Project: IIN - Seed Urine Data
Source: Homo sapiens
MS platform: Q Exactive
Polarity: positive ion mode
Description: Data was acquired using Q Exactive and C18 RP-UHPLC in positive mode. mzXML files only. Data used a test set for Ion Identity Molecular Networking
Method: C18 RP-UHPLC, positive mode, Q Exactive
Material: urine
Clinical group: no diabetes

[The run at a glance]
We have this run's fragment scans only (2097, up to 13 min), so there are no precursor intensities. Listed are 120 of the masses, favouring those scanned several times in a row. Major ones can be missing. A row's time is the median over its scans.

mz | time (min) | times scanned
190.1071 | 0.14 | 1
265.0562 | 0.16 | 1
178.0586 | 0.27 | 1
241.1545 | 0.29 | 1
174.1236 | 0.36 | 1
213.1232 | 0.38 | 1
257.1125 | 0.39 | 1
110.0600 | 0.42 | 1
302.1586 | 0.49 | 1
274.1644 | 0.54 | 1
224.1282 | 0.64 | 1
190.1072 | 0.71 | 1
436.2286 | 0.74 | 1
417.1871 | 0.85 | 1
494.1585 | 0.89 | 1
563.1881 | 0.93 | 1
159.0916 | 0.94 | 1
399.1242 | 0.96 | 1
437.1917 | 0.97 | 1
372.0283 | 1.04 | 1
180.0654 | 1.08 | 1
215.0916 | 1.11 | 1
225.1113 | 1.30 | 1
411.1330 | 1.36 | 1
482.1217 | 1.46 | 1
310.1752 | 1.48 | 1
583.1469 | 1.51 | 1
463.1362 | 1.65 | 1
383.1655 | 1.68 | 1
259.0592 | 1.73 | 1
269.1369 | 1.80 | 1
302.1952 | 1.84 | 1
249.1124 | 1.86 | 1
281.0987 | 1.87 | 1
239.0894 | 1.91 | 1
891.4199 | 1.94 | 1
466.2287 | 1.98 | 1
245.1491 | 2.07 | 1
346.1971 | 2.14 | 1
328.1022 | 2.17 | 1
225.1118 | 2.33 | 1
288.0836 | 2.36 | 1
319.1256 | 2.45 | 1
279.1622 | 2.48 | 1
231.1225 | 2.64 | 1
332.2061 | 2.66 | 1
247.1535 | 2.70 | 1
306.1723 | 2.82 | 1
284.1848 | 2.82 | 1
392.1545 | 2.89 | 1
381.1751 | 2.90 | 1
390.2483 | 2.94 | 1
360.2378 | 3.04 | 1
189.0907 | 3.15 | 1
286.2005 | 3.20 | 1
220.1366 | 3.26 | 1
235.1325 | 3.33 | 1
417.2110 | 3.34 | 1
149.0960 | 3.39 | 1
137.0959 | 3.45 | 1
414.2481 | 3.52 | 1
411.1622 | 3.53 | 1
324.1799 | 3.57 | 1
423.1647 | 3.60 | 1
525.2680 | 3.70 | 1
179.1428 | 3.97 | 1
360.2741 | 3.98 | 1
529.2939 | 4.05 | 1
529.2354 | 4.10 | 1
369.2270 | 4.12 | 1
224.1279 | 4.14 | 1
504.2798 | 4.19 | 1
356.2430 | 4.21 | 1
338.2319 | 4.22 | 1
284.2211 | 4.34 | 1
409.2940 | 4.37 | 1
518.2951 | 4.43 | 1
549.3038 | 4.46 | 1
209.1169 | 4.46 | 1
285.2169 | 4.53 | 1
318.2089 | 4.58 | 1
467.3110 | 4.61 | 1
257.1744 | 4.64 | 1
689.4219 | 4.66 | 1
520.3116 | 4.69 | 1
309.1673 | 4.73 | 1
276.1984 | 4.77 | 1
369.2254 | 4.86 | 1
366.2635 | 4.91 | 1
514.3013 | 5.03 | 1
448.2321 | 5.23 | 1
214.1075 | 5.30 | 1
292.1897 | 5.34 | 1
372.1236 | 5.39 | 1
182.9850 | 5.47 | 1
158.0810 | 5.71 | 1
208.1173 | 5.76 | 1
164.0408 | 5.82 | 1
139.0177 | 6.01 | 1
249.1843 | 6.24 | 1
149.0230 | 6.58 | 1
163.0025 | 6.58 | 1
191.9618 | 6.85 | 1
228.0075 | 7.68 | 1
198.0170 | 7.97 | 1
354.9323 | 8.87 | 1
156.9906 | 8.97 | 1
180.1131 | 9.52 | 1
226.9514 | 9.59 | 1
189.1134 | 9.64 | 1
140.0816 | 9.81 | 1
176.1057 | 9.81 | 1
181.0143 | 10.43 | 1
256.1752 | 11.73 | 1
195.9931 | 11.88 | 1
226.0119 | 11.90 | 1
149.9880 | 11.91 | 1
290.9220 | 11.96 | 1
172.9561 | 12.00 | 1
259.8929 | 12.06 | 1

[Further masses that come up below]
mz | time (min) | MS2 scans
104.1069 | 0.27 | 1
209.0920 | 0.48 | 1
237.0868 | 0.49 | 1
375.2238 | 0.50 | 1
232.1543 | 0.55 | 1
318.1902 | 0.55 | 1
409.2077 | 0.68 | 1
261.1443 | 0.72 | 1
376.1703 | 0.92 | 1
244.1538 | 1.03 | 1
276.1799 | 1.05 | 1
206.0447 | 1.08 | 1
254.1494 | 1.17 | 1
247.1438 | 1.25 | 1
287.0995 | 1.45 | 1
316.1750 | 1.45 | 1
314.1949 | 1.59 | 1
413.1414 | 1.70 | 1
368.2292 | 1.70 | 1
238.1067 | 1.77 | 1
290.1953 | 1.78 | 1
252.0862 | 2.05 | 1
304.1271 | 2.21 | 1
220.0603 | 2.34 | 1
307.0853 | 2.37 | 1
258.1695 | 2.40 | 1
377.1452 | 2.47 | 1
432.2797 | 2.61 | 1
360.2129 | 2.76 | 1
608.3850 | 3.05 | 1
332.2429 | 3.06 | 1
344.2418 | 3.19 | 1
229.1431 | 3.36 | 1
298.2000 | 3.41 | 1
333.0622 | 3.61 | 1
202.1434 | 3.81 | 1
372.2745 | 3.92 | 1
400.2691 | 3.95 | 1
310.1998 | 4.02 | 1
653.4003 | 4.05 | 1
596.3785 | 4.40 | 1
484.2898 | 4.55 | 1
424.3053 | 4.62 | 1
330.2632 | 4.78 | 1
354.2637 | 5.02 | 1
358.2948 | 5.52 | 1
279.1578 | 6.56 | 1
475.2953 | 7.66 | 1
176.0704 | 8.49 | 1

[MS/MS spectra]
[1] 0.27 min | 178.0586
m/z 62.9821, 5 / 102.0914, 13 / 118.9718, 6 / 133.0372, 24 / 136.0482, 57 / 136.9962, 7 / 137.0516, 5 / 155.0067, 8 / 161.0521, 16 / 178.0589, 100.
[M+Na]+ of C6H9N3O2, probably histidine, NC(Cc1c[nH]cn1)C(=O)O. Estimated probability 0.78. Class: Carboxylic acids and derivatives.
Peaks: 178.0589: C6H9N3NaO2+ (precursor); 136.0482: C4H7N3NaO+ (loss of C2H2O); 133.0372: C5H6N2NaO+ (loss of CH3NO)
Candidates for C6H9N3O2 [M+Na]+, with the chance of each: histidine, NC(Cc1c[nH]cn1)C(=O)O (78%); NC(Cc1cn2n1C2)C(=O)O (3%); something else (19%)

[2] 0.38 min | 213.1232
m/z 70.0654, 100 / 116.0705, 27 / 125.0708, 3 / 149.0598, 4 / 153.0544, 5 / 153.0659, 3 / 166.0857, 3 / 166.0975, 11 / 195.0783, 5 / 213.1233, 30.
[M+H]+ of C10H16N2O3; probably Pro-Pro, O=C(O)C1CCCN1C(=O)C1CCCN1 or a near isomer. Estimated probability 0.72. Class: Carboxylic acids and derivatives.
Peaks: 213.1233: C10H17N2O3+ (precursor); 153.0544: C8H9O3+ (loss of C2H8N2); 149.0598: C9H9O2+; 116.0705: C5H10NO2+ (loss of C5H7NO); 70.0654: C4H8N+

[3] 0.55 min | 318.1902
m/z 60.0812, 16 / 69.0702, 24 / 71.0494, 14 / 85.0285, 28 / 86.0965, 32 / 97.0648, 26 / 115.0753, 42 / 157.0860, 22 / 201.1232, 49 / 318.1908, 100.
Fragments are those of a acylcarnitine. Mass fits CAR 8:1;O2, C15H27NO6, as [M+H]+.
Peaks: 318.1908: C15H28NO6+ (precursor); 157.0860: C8H13O3+; 115.0753: C6H11O2+; 97.0648: C6H9O+; 86.0965: C5H12N+; 85.0285: C4H5O2+; 71.0494: C4H7O+; 69.0702: C5H9+; 60.0812: C3H10N+

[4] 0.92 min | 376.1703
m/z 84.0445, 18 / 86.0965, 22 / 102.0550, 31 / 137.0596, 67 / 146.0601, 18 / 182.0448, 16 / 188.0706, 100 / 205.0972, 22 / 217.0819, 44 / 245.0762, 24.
[M+H]+ of C15H25N3O8; a weak lead is Leu-Asp-Glu, CC(C)CC(N)C(=O)NC(CC(=O)O)C(=O)NC(CCC(=O)O)C(=O)O or something close to it. Estimated probability 0.51. Class: Polypeptides.
Peaks: 245.0762: C9H13N2O6+; 217.0819: C8H13N2O5+; 205.0972: C11H13N2O2+; 188.0706: C11H10NO2+; 182.0448: C8H8NO4+; 146.0601: C9H8NO+; 137.0596: C8H9O2+; 102.0550: C4H8NO2+; 86.0965: C5H12N+; 84.0445: C4H6NO+

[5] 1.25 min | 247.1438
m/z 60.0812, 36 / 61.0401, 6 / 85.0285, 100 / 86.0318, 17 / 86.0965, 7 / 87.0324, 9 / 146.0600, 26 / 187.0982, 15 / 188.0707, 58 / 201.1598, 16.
[M]+ of C14H19N2O2, probably Hypaphorine, C[N+](C)(C)C(Cc1c[nH]c2ccccc12)C(=O)O. Estimated probability 0.85.
Peaks: 188.0707: C11H10NO2+ (loss of C3H9N); 187.0982: C12H13NO+•; 146.0600: C9H8NO+; 86.0965: C5H12N+; 85.0285: C4H5O2+; 60.0812: C3H10N+ protonated trimethylamine
Candidates for C14H19N2O2 [M]+, with the chance of each: Hypaphorine, C[N+](C)(C)C(Cc1c[nH]c2ccccc12)C(=O)O (85%); something else (15%)

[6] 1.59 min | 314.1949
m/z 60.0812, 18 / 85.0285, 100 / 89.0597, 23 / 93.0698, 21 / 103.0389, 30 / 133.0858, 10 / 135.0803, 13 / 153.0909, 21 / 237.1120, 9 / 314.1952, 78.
CAR 9:2;O, C16H27NO5, [M+H]+; acylcarnitine by its class-specific fragments. The places of the oxygens and of any double bond are not determined.
Peaks: 314.1952: C16H28NO5+ (precursor); 237.1120: C13H17O4+; 153.0909: C9H13O2+; 135.0803: C9H11O+; 133.0858: C6H13O3+; 103.0389: C4H7O3+; 93.0698: C7H9+; 89.0597: C4H9O2+; 85.0285: C4H5O2+; 60.0812: C3H10N+

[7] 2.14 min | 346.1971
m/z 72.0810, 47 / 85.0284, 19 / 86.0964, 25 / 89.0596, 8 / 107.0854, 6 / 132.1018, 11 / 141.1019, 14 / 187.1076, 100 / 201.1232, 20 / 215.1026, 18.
[M+H]+ of C15H27N3O6; a weak lead is Asp-Val-Leu, CC(C)CC(NC(=O)C(NC(=O)C(N)CC(=O)O)C(C)C)C(=O)O or something close to it. Estimated probability 0.51.
Peaks: 215.1026: C9H15N2O4+; 201.1232: C9H17N2O3+; 187.1076: C8H15N2O3+; 141.1019: C7H13N2O+; 132.1018: C6H14NO2+; 107.0854: C8H11+; 89.0596: C4H9O2+; 86.0964: C5H12N+; 85.0284: C4H5O2+; 72.0810: C4H10N+

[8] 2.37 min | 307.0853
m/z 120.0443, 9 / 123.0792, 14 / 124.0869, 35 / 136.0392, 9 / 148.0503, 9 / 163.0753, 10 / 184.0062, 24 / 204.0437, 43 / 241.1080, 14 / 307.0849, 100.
[M+H]+ of C13H14N4O3S; a weak lead is Cc1cc(C)nc(NS(=O)(=O)c2ccc(NC=O)cc2)n1 or something close to it. Estimated probability 0.51. Class: Benzene and substituted derivatives.
Peaks: 307.0849: C13H15N4O3S+ (precursor); 241.1080: C13H13N4O+ (loss of H2O2S); 204.0437: C6H10N3O3S+; 184.0062: C7H6NO3S+; 163.0753: C10H11O2+; 148.0503: C7H6N3O+; 136.0392: C7H6NO2+; 124.0869: C6H10N3+; 123.0792: C6H9N3+•; 120.0443: C7H6NO+
Candidates for C13H14N4O3S [M+H]+, with the chance of each: Cc1cc(C)nc(NS(=O)(=O)c2ccc(NC=O)cc2)n1 (39%); formylsulfamethin, Cc1cc(NS(=O)(=O)c2ccc(NC=O)cc2)nc(C)n1 (22%); C=Nc1ccc(S(=O)(=O)Nc2nc(C)cc(C)n2)cc1O (in silico) (4%); something else (35%)

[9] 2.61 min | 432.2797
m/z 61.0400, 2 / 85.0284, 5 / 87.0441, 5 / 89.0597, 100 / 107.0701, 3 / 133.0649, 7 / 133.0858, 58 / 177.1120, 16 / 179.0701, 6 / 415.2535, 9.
[M+NH4]+ of C18H38O10, probably Nonaethylene glycol, OCCOCCOCCOCCOCCOCCOCCOCCOCCO. Estimated probability 0.87. Class: Organooxygen compounds.
Peaks: 415.2535: C18H39O10+ (loss of NH3); 179.0701: C10H11O3+; 177.1120: C8H17O4+; 133.0858: C6H13O3+; 133.0649: C9H9O+; 89.0597: C4H9O2+; 87.0441: C4H7O2+; 85.0284: C4H5O2+
Candidates for C18H38O10 [M+NH4]+, with the chance of each: Nonaethylene glycol, OCCOCCOCCOCCOCCOCCOCCOCCOCCO (87%); something else (13%)

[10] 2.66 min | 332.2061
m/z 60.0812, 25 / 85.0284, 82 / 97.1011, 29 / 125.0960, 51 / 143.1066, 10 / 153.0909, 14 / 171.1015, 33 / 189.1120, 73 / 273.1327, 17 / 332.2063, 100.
Lipid: CAR 9:1;O2 (C16H29NO6, [M+H]+). The places of the oxygens and of any double bond are not determined.
Peaks: 332.2063: C16H30NO6+ (precursor); 273.1327: C13H21O6+ (loss of C3H9N); 189.1120: C9H17O4+; 171.1015: C9H15O3+; 153.0909: C9H13O2+; 143.1066: C8H15O2+; 125.0960: C8H13O+; 97.1011: C7H13+; 85.0284: C4H5O2+; 60.0812: C3H10N+

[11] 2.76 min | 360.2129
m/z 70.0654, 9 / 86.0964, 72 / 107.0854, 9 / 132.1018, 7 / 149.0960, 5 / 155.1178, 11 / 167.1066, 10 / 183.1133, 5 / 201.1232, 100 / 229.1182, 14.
[M+H]+ of C16H29N3O6; a weak lead is Asp-Ile-Ile, CCC(C)C(NC(=O)C(NC(=O)C(N)CC(=O)O)C(C)CC)C(=O)O or something close to it. Estimated probability 0.51.
Peaks: 229.1182: C10H17N2O4+; 201.1232: C9H17N2O3+; 183.1133: C9H15N2O2+; 167.1066: C10H15O2+; 155.1178: C8H15N2O+; 149.0960: C10H13O+; 132.1018: C6H14NO2+; 107.0854: C8H11+; 86.0964: C5H12N+; 70.0654: C4H8N+

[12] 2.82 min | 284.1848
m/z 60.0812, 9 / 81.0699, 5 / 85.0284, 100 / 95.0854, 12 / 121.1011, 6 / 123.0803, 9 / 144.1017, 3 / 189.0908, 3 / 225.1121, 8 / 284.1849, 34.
Lipid: CAR 8:2 (C15H25NO4, [M+H]+). Double-bond position and branching are not determined.
Peaks: 284.1849: C15H26NO4+ (precursor); 225.1121: C12H17O4+ (loss of C3H9N); 123.0803: C8H11O+; 121.1011: C9H13+; 95.0854: C7H11+; 85.0284: C4H5O2+; 81.0699: C6H9+; 60.0812: C3H10N+

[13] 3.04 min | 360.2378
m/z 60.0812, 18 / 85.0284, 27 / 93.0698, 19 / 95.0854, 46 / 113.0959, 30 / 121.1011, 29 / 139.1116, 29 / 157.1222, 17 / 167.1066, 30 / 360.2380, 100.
Lipid: CAR 11:1;O2 (C18H33NO6, [M+H]+).
Peaks: 360.2380: C18H34NO6+ (precursor); 167.1066: C10H15O2+; 157.1222: C9H17O2+; 139.1116: C9H15O+; 121.1011: C9H13+; 113.0959: C7H13O+; 95.0854: C7H11+; 93.0698: C7H9+; 85.0284: C4H5O2+; 60.0812: C3H10N+

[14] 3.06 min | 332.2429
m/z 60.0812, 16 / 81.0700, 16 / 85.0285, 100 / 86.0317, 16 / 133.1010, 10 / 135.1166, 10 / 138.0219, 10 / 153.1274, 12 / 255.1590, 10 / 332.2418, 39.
Level 3: CAR 10:0;O | C17H33NO5 | [M+H]+.
Peaks: 332.2418: C17H34NO5+ (precursor); 255.1590: C14H23O4+; 153.1274: C10H17O+; 135.1166: C10H15+; 133.1010: C10H13+; 85.0285: C4H5O2+; 81.0700: C6H9+; 60.0812: C3H10N+

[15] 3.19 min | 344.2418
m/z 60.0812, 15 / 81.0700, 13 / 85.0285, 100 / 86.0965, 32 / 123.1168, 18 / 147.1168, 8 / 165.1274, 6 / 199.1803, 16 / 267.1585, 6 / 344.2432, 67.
Fragments are those of a acylcarnitine. Mass fits CAR 11:1;O, C18H33NO5, as [M+H]+. The places of the oxygens and of any double bond are not determined.
Peaks: 344.2432: C18H34NO5+ (precursor); 267.1585: C15H23O4+; 165.1274: C11H17O+; 147.1168: C11H15+; 123.1168: C9H15+; 86.0965: C5H12N+; 85.0285: C4H5O2+; 81.0700: C6H9+; 60.0812: C3H10N+

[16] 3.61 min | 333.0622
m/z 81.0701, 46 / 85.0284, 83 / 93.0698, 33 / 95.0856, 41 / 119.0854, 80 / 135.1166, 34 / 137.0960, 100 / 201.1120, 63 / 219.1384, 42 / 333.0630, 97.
[M+Na]+ of C12H14N4O4S; best candidate, uncertain: Sulfadimethoxine, COc1cc(NS(=O)(=O)c2ccc(N)cc2)nc(OC)n1. Estimated probability 0.55. Class: Benzene and substituted derivatives. Another ion of the same compound would help confirm this.
Peaks: 333.0630: C12H14N4NaO4S+ (precursor); 137.0960: C9H13O+; 119.0854: C9H11+; 95.0856: C7H11+; 93.0698: C7H9+; 85.0284: C4H5O2+; 81.0701: C6H9+

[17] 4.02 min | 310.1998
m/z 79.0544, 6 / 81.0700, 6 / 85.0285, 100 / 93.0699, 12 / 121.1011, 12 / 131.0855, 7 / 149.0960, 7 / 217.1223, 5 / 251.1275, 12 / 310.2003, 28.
[M+H]+ of CAR 10:3, C17H27NO4 (rule-based lipid annotation). The chain is known only by its carbons and double bonds.
Peaks: 310.2003: C17H28NO4+ (precursor); 251.1275: C14H19O4+ (loss of C3H9N); 217.1223: C14H17O2+; 149.0960: C10H13O+; 131.0855: C10H11+; 121.1011: C9H13+; 93.0699: C7H9+; 85.0285: C4H5O2+; 81.0700: C6H9+; 79.0544: C6H7+

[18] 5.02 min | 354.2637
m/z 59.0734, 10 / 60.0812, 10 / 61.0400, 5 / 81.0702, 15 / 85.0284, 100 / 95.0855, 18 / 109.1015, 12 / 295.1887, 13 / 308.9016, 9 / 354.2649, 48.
acylcarnitine; CAR 13:2; C20H35NO4; [M+H]+. The chain is known only by its carbons and double bonds.
Peaks: 354.2649: C20H36NO4+ (precursor); 295.1887: C17H27O4+ (loss of C3H9N); 109.1015: C8H13+; 95.0855: C7H11+; 85.0284: C4H5O2+; 81.0702: C6H9+; 60.0812: C3H10N+

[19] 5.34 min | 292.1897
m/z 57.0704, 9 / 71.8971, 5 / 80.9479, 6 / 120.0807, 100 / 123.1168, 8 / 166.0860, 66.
Putatively Phe-C8:0 (C17H25NO3, [M+H]+): c1ccc(CC(NC(=O)CCCCCCC)C(=O)O)cc1.
Peaks: 166.0860: C9H12NO2+; 123.1168: C9H15+; 120.0807: C8H10N+ phenylalanine immonium; 57.0704: C4H9+

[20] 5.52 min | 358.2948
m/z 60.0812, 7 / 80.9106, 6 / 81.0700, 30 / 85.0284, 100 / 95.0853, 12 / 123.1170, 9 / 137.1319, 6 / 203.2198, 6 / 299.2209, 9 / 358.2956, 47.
CAR 13:0, C20H39NO4, [M+H]+; acylcarnitine by its class-specific fragments. The spectrum gives chain length, not branching or attachment site.
Peaks: 358.2956: C20H40NO4+ (precursor); 299.2209: C17H31O4+ (loss of C3H9N); 137.1319: C10H17+; 123.1170: C9H15+; 95.0853: C7H11+; 85.0284: C4H5O2+; 81.0700: C6H9+; 60.0812: C3H10N+

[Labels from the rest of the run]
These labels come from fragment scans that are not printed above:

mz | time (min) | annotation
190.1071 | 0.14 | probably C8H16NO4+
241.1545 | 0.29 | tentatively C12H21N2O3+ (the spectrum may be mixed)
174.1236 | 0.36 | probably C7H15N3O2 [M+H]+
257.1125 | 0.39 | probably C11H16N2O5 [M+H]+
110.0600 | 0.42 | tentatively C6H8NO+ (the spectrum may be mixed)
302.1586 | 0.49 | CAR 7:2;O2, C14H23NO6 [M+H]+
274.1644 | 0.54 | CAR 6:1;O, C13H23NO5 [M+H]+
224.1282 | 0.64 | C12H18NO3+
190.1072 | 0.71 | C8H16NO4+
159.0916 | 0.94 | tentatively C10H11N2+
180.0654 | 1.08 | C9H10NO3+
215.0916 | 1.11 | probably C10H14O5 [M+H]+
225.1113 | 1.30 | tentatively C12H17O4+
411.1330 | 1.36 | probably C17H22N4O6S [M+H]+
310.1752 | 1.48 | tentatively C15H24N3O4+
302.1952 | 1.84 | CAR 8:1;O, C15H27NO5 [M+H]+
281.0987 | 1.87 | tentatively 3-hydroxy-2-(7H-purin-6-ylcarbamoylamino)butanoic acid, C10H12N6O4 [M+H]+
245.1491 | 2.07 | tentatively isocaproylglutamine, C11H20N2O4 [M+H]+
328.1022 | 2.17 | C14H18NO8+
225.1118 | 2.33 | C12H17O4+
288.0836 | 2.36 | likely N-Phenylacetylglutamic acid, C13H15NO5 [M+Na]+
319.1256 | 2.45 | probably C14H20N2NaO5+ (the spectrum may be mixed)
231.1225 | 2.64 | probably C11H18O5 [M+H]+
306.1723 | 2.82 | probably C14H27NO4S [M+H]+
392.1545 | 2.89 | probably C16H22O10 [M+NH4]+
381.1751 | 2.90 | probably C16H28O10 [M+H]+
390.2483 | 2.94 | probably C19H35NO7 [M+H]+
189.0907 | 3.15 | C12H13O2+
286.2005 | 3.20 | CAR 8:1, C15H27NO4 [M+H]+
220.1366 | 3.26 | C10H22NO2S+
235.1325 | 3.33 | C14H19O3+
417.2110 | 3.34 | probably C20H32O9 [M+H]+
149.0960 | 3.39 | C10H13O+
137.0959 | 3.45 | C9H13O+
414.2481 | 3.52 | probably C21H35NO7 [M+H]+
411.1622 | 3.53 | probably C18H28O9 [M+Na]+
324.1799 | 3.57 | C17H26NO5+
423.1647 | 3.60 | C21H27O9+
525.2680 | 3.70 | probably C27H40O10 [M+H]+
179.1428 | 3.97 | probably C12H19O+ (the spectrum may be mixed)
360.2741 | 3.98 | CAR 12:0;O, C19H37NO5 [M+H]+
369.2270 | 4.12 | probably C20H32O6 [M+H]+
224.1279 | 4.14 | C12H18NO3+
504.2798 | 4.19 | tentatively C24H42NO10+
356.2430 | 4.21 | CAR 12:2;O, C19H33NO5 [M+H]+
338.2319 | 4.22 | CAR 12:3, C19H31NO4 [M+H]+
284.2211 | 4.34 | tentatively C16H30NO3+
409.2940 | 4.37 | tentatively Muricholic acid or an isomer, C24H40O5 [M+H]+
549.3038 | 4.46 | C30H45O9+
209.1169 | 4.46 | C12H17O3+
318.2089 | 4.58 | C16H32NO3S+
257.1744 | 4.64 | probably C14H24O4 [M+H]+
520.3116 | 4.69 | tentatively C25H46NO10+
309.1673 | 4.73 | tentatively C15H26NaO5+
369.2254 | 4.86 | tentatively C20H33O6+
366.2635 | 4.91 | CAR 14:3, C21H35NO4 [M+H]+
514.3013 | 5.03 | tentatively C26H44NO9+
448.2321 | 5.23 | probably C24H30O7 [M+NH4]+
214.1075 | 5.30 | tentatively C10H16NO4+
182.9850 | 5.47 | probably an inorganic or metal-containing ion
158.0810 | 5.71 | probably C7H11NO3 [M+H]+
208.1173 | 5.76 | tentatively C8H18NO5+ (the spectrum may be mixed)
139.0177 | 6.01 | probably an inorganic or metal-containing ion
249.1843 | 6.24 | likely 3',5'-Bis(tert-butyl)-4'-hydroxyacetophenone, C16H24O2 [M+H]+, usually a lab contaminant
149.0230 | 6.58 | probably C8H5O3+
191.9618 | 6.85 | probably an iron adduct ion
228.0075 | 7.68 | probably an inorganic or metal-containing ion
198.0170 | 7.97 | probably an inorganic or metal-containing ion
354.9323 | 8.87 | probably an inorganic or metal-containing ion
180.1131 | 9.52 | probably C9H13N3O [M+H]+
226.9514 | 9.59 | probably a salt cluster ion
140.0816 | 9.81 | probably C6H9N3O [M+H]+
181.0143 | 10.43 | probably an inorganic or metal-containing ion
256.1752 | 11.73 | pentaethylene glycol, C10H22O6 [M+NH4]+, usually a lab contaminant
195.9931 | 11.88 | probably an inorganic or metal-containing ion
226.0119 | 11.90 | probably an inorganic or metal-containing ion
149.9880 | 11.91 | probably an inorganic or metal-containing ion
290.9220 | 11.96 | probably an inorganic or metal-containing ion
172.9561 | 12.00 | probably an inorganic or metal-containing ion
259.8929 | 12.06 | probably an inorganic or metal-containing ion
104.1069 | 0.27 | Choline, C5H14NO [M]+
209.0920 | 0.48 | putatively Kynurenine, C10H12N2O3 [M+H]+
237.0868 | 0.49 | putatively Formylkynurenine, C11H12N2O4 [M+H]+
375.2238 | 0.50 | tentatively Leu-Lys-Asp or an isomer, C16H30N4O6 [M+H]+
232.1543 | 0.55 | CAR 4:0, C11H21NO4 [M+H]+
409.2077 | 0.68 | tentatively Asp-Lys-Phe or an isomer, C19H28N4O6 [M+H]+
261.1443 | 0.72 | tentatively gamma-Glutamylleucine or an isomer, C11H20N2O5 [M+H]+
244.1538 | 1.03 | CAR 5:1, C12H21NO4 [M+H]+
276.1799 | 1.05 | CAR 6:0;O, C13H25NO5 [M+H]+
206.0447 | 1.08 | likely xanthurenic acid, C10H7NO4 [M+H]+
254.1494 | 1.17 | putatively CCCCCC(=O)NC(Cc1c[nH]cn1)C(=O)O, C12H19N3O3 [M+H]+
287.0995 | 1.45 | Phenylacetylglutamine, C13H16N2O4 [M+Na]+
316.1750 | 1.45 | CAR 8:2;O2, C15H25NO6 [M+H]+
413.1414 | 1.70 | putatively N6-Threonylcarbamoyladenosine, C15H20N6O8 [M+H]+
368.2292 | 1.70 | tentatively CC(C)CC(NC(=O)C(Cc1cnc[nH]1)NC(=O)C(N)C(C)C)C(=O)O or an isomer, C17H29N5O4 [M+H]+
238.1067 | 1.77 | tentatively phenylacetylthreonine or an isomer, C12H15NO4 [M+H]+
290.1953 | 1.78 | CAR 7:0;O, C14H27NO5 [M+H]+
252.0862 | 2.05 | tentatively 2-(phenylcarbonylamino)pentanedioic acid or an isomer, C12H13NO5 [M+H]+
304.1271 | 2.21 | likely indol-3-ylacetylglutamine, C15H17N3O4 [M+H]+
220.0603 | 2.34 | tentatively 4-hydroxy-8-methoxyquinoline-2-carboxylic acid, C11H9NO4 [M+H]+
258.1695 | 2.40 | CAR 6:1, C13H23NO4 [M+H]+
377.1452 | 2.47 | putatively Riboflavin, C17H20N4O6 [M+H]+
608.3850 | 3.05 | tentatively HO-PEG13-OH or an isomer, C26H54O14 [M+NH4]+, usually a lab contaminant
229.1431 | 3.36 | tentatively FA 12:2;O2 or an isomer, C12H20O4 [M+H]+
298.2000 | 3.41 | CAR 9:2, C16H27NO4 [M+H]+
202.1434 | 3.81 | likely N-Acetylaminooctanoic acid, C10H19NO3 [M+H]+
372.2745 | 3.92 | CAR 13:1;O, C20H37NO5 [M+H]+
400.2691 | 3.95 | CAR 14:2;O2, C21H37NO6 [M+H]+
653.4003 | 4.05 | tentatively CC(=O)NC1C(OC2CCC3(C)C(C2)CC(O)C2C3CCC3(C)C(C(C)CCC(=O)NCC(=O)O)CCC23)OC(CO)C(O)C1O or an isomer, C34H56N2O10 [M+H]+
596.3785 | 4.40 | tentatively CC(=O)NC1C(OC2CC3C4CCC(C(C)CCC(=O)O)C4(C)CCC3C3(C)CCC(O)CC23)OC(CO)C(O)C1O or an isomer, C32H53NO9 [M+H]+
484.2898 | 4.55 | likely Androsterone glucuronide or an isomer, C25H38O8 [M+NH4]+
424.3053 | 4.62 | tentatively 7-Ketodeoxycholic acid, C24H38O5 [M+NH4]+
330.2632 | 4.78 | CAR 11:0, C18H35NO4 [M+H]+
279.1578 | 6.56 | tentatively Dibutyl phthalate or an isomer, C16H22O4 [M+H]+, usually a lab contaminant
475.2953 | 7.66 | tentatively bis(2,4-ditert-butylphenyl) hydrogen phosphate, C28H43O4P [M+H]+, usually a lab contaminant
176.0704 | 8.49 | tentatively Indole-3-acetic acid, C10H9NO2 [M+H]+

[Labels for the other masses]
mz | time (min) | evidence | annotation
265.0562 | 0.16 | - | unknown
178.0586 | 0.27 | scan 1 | likely histidine, C6H9N3O2 [M+Na]+
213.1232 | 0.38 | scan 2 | likely Pro-Pro or an isomer, C10H16N2O3 [M+H]+
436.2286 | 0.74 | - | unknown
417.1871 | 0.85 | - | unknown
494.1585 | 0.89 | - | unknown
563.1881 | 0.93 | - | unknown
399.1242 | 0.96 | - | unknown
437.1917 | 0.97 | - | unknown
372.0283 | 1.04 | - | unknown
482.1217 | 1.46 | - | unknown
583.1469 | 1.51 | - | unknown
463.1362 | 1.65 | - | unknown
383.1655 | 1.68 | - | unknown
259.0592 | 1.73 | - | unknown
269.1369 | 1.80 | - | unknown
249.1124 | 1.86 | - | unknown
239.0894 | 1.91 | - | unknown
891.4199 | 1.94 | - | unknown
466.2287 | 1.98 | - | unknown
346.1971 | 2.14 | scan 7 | tentatively Asp-Val-Leu or an isomer, C15H27N3O6 [M+H]+
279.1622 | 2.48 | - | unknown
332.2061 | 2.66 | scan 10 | CAR 9:1;O2, C16H29NO6 [M+H]+
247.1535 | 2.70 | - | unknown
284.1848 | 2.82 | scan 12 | CAR 8:2, C15H25NO4 [M+H]+
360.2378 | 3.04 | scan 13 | CAR 11:1;O2, C18H33NO6 [M+H]+
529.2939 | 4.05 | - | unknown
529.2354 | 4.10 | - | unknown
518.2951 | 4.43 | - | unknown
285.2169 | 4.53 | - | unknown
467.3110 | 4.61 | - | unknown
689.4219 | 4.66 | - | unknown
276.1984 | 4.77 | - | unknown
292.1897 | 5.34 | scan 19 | putatively Phe-C8:0, C17H25NO3 [M+H]+
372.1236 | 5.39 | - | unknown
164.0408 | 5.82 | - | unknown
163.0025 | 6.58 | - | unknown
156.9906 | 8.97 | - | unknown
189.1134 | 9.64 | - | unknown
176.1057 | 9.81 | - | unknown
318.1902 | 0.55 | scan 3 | CAR 8:1;O2, C15H27NO6 [M+H]+
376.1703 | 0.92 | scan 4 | tentatively Leu-Asp-Glu or an isomer, C15H25N3O8 [M+H]+
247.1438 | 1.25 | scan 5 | likely Hypaphorine, C14H19N2O2 [M]+
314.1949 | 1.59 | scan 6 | CAR 9:2;O, C16H27NO5 [M+H]+
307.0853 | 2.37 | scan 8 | tentatively Cc1cc(C)nc(NS(=O)(=O)c2ccc(NC=O)cc2)n1 or an isomer, C13H14N4O3S [M+H]+
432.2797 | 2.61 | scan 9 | likely Nonaethylene glycol, C18H38O10 [M+NH4]+, usually a lab contaminant
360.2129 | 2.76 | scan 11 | tentatively Asp-Ile-Ile or an isomer, C16H29N3O6 [M+H]+
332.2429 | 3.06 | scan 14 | CAR 10:0;O, C17H33NO5 [M+H]+
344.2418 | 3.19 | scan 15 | CAR 11:1;O, C18H33NO5 [M+H]+
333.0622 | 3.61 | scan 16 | tentatively Sulfadimethoxine, C12H14N4O4S [M+Na]+, often an added standard
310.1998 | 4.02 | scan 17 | CAR 10:3, C17H27NO4 [M+H]+
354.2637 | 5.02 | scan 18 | CAR 13:2, C20H35NO4 [M+H]+
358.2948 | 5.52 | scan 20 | CAR 13:0, C20H39NO4 [M+H]+

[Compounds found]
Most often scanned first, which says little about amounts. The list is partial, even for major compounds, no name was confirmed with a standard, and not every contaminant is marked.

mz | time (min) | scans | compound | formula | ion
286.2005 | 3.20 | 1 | CAR 8:1 | C15H27NO4 | [M+H]+
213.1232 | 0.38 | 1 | likely Pro-Pro or an isomer | C10H16N2O3 | [M+H]+
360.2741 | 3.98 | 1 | CAR 12:0;O | C19H37NO5 | [M+H]+
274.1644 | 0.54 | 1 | CAR 6:1;O | C13H23NO5 | [M+H]+
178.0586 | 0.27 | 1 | likely histidine | C6H9N3O2 | [M+Na]+
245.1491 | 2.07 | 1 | tentatively isocaproylglutamine | C11H20N2O4 | [M+H]+
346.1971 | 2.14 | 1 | tentatively Asp-Val-Leu or an isomer | C15H27N3O6 | [M+H]+
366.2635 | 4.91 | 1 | CAR 14:3 | C21H35NO4 | [M+H]+
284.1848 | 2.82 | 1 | CAR 8:2 | C15H25NO4 | [M+H]+
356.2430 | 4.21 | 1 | CAR 12:2;O | C19H33NO5 | [M+H]+
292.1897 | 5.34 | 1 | putatively Phe-C8:0 | C17H25NO3 | [M+H]+
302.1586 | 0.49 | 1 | CAR 7:2;O2 | C14H23NO6 | [M+H]+
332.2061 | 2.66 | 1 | CAR 9:1;O2 | C16H29NO6 | [M+H]+
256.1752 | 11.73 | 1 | pentaethylene glycol, usually a lab contaminant | C10H22O6 | [M+NH4]+
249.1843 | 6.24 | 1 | likely 3',5'-Bis(tert-butyl)-4'-hydroxyacetophenone, usually a lab contaminant | C16H24O2 | [M+H]+
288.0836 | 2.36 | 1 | likely N-Phenylacetylglutamic acid | C13H15NO5 | [M+Na]+
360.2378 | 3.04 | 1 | CAR 11:1;O2 | C18H33NO6 | [M+H]+
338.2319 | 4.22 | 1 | CAR 12:3 | C19H31NO4 | [M+H]+
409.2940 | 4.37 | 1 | tentatively Muricholic acid or an isomer | C24H40O5 | [M+H]+
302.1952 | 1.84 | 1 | CAR 8:1;O | C15H27NO5 | [M+H]+
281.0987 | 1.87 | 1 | tentatively 3-hydroxy-2-(7H-purin-6-ylcarbamoylamino)butanoic acid | C10H12N6O4 | [M+H]+
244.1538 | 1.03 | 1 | CAR 5:1 | C12H21NO4 | [M+H]+
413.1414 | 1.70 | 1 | putatively N6-Threonylcarbamoyladenosine | C15H20N6O8 | [M+H]+
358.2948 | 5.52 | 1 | CAR 13:0 | C20H39NO4 | [M+H]+
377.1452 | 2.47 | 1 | putatively Riboflavin | C17H20N4O6 | [M+H]+
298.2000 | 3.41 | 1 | CAR 9:2 | C16H27NO4 | [M+H]+
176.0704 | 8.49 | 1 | tentatively Indole-3-acetic acid | C10H9NO2 | [M+H]+
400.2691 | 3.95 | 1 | CAR 14:2;O2 | C21H37NO6 | [M+H]+
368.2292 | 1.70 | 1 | tentatively CC(C)CC(NC(=O)C(Cc1cnc[nH]1)NC(=O)C(N)C(C)C)C(=O)O or an isomer | C17H29N5O4 | [M+H]+
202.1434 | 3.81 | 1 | likely N-Acetylaminooctanoic acid | C10H19NO3 | [M+H]+
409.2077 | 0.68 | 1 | tentatively Asp-Lys-Phe or an isomer | C19H28N4O6 | [M+H]+
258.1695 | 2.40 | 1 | CAR 6:1 | C13H23NO4 | [M+H]+
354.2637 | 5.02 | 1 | CAR 13:2 | C20H35NO4 | [M+H]+
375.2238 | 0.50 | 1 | tentatively Leu-Lys-Asp or an isomer | C16H30N4O6 | [M+H]+
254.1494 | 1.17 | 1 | putatively CCCCCC(=O)NC(Cc1c[nH]cn1)C(=O)O | C12H19N3O3 | [M+H]+
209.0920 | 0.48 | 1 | putatively Kynurenine | C10H12N2O3 | [M+H]+
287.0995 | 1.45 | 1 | Phenylacetylglutamine | C13H16N2O4 | [M+Na]+
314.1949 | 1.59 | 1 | CAR 9:2;O | C16H27NO5 | [M+H]+
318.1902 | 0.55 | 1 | CAR 8:1;O2 | C15H27NO6 | [M+H]+
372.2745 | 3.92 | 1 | CAR 13:1;O | C20H37NO5 | [M+H]+
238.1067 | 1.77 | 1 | tentatively phenylacetylthreonine or an isomer | C12H15NO4 | [M+H]+
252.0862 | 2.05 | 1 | tentatively 2-(phenylcarbonylamino)pentanedioic acid or an isomer | C12H13NO5 | [M+H]+
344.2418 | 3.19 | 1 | CAR 11:1;O | C18H33NO5 | [M+H]+
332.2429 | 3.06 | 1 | CAR 10:0;O | C17H33NO5 | [M+H]+
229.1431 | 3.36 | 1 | tentatively FA 12:2;O2 or an isomer | C12H20O4 | [M+H]+
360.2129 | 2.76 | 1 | tentatively Asp-Ile-Ile or an isomer | C16H29N3O6 | [M+H]+
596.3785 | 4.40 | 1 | tentatively CC(=O)NC1C(OC2CC3C4CCC(C(C)CCC(=O)O)C4(C)CCC3C3(C)CCC(O)CC23)OC(CO)C(O)C1O or an isomer | C32H53NO9 | [M+H]+
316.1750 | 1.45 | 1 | CAR 8:2;O2 | C15H25NO6 | [M+H]+
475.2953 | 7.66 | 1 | tentatively bis(2,4-ditert-butylphenyl) hydrogen phosphate, usually a lab contaminant | C28H43O4P | [M+H]+
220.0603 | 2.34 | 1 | tentatively 4-hydroxy-8-methoxyquinoline-2-carboxylic acid | C11H9NO4 | [M+H]+
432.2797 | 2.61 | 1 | likely Nonaethylene glycol, usually a lab contaminant | C18H38O10 | [M+NH4]+
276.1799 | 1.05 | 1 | CAR 6:0;O | C13H25NO5 | [M+H]+
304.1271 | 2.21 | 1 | likely indol-3-ylacetylglutamine | C15H17N3O4 | [M+H]+
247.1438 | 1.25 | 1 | likely Hypaphorine | C14H19N2O2 | [M]+
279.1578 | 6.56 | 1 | tentatively Dibutyl phthalate or an isomer, usually a lab contaminant | C16H22O4 | [M+H]+
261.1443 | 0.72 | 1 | tentatively gamma-Glutamylleucine or an isomer | C11H20N2O5 | [M+H]+
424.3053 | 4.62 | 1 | tentatively 7-Ketodeoxycholic acid | C24H38O5 | [M+NH4]+
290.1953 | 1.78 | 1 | CAR 7:0;O | C14H27NO5 | [M+H]+
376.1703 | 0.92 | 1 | tentatively Leu-Asp-Glu or an isomer | C15H25N3O8 | [M+H]+
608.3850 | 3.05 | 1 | tentatively HO-PEG13-OH or an isomer, usually a lab contaminant | C26H54O14 | [M+NH4]+
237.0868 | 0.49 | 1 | putatively Formylkynurenine | C11H12N2O4 | [M+H]+
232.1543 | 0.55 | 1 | CAR 4:0 | C11H21NO4 | [M+H]+
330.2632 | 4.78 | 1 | CAR 11:0 | C18H35NO4 | [M+H]+
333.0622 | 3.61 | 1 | tentatively Sulfadimethoxine, often an added standard | C12H14N4O4S | [M+Na]+
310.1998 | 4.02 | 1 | CAR 10:3 | C17H27NO4 | [M+H]+
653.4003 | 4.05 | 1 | tentatively CC(=O)NC1C(OC2CCC3(C)C(C2)CC(O)C2C3CCC3(C)C(C(C)CCC(=O)NCC(=O)O)CCC23)OC(CO)C(O)C1O or an isomer | C34H56N2O10 | [M+H]+
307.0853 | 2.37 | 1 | tentatively Cc1cc(C)nc(NS(=O)(=O)c2ccc(NC=O)cc2)n1 or an isomer | C13H14N4O3S | [M+H]+
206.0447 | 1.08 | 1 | likely xanthurenic acid | C10H7NO4 | [M+H]+
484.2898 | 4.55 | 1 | likely Androsterone glucuronide or an isomer | C25H38O8 | [M+NH4]+
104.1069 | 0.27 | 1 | Choline | C5H14NO | [M]+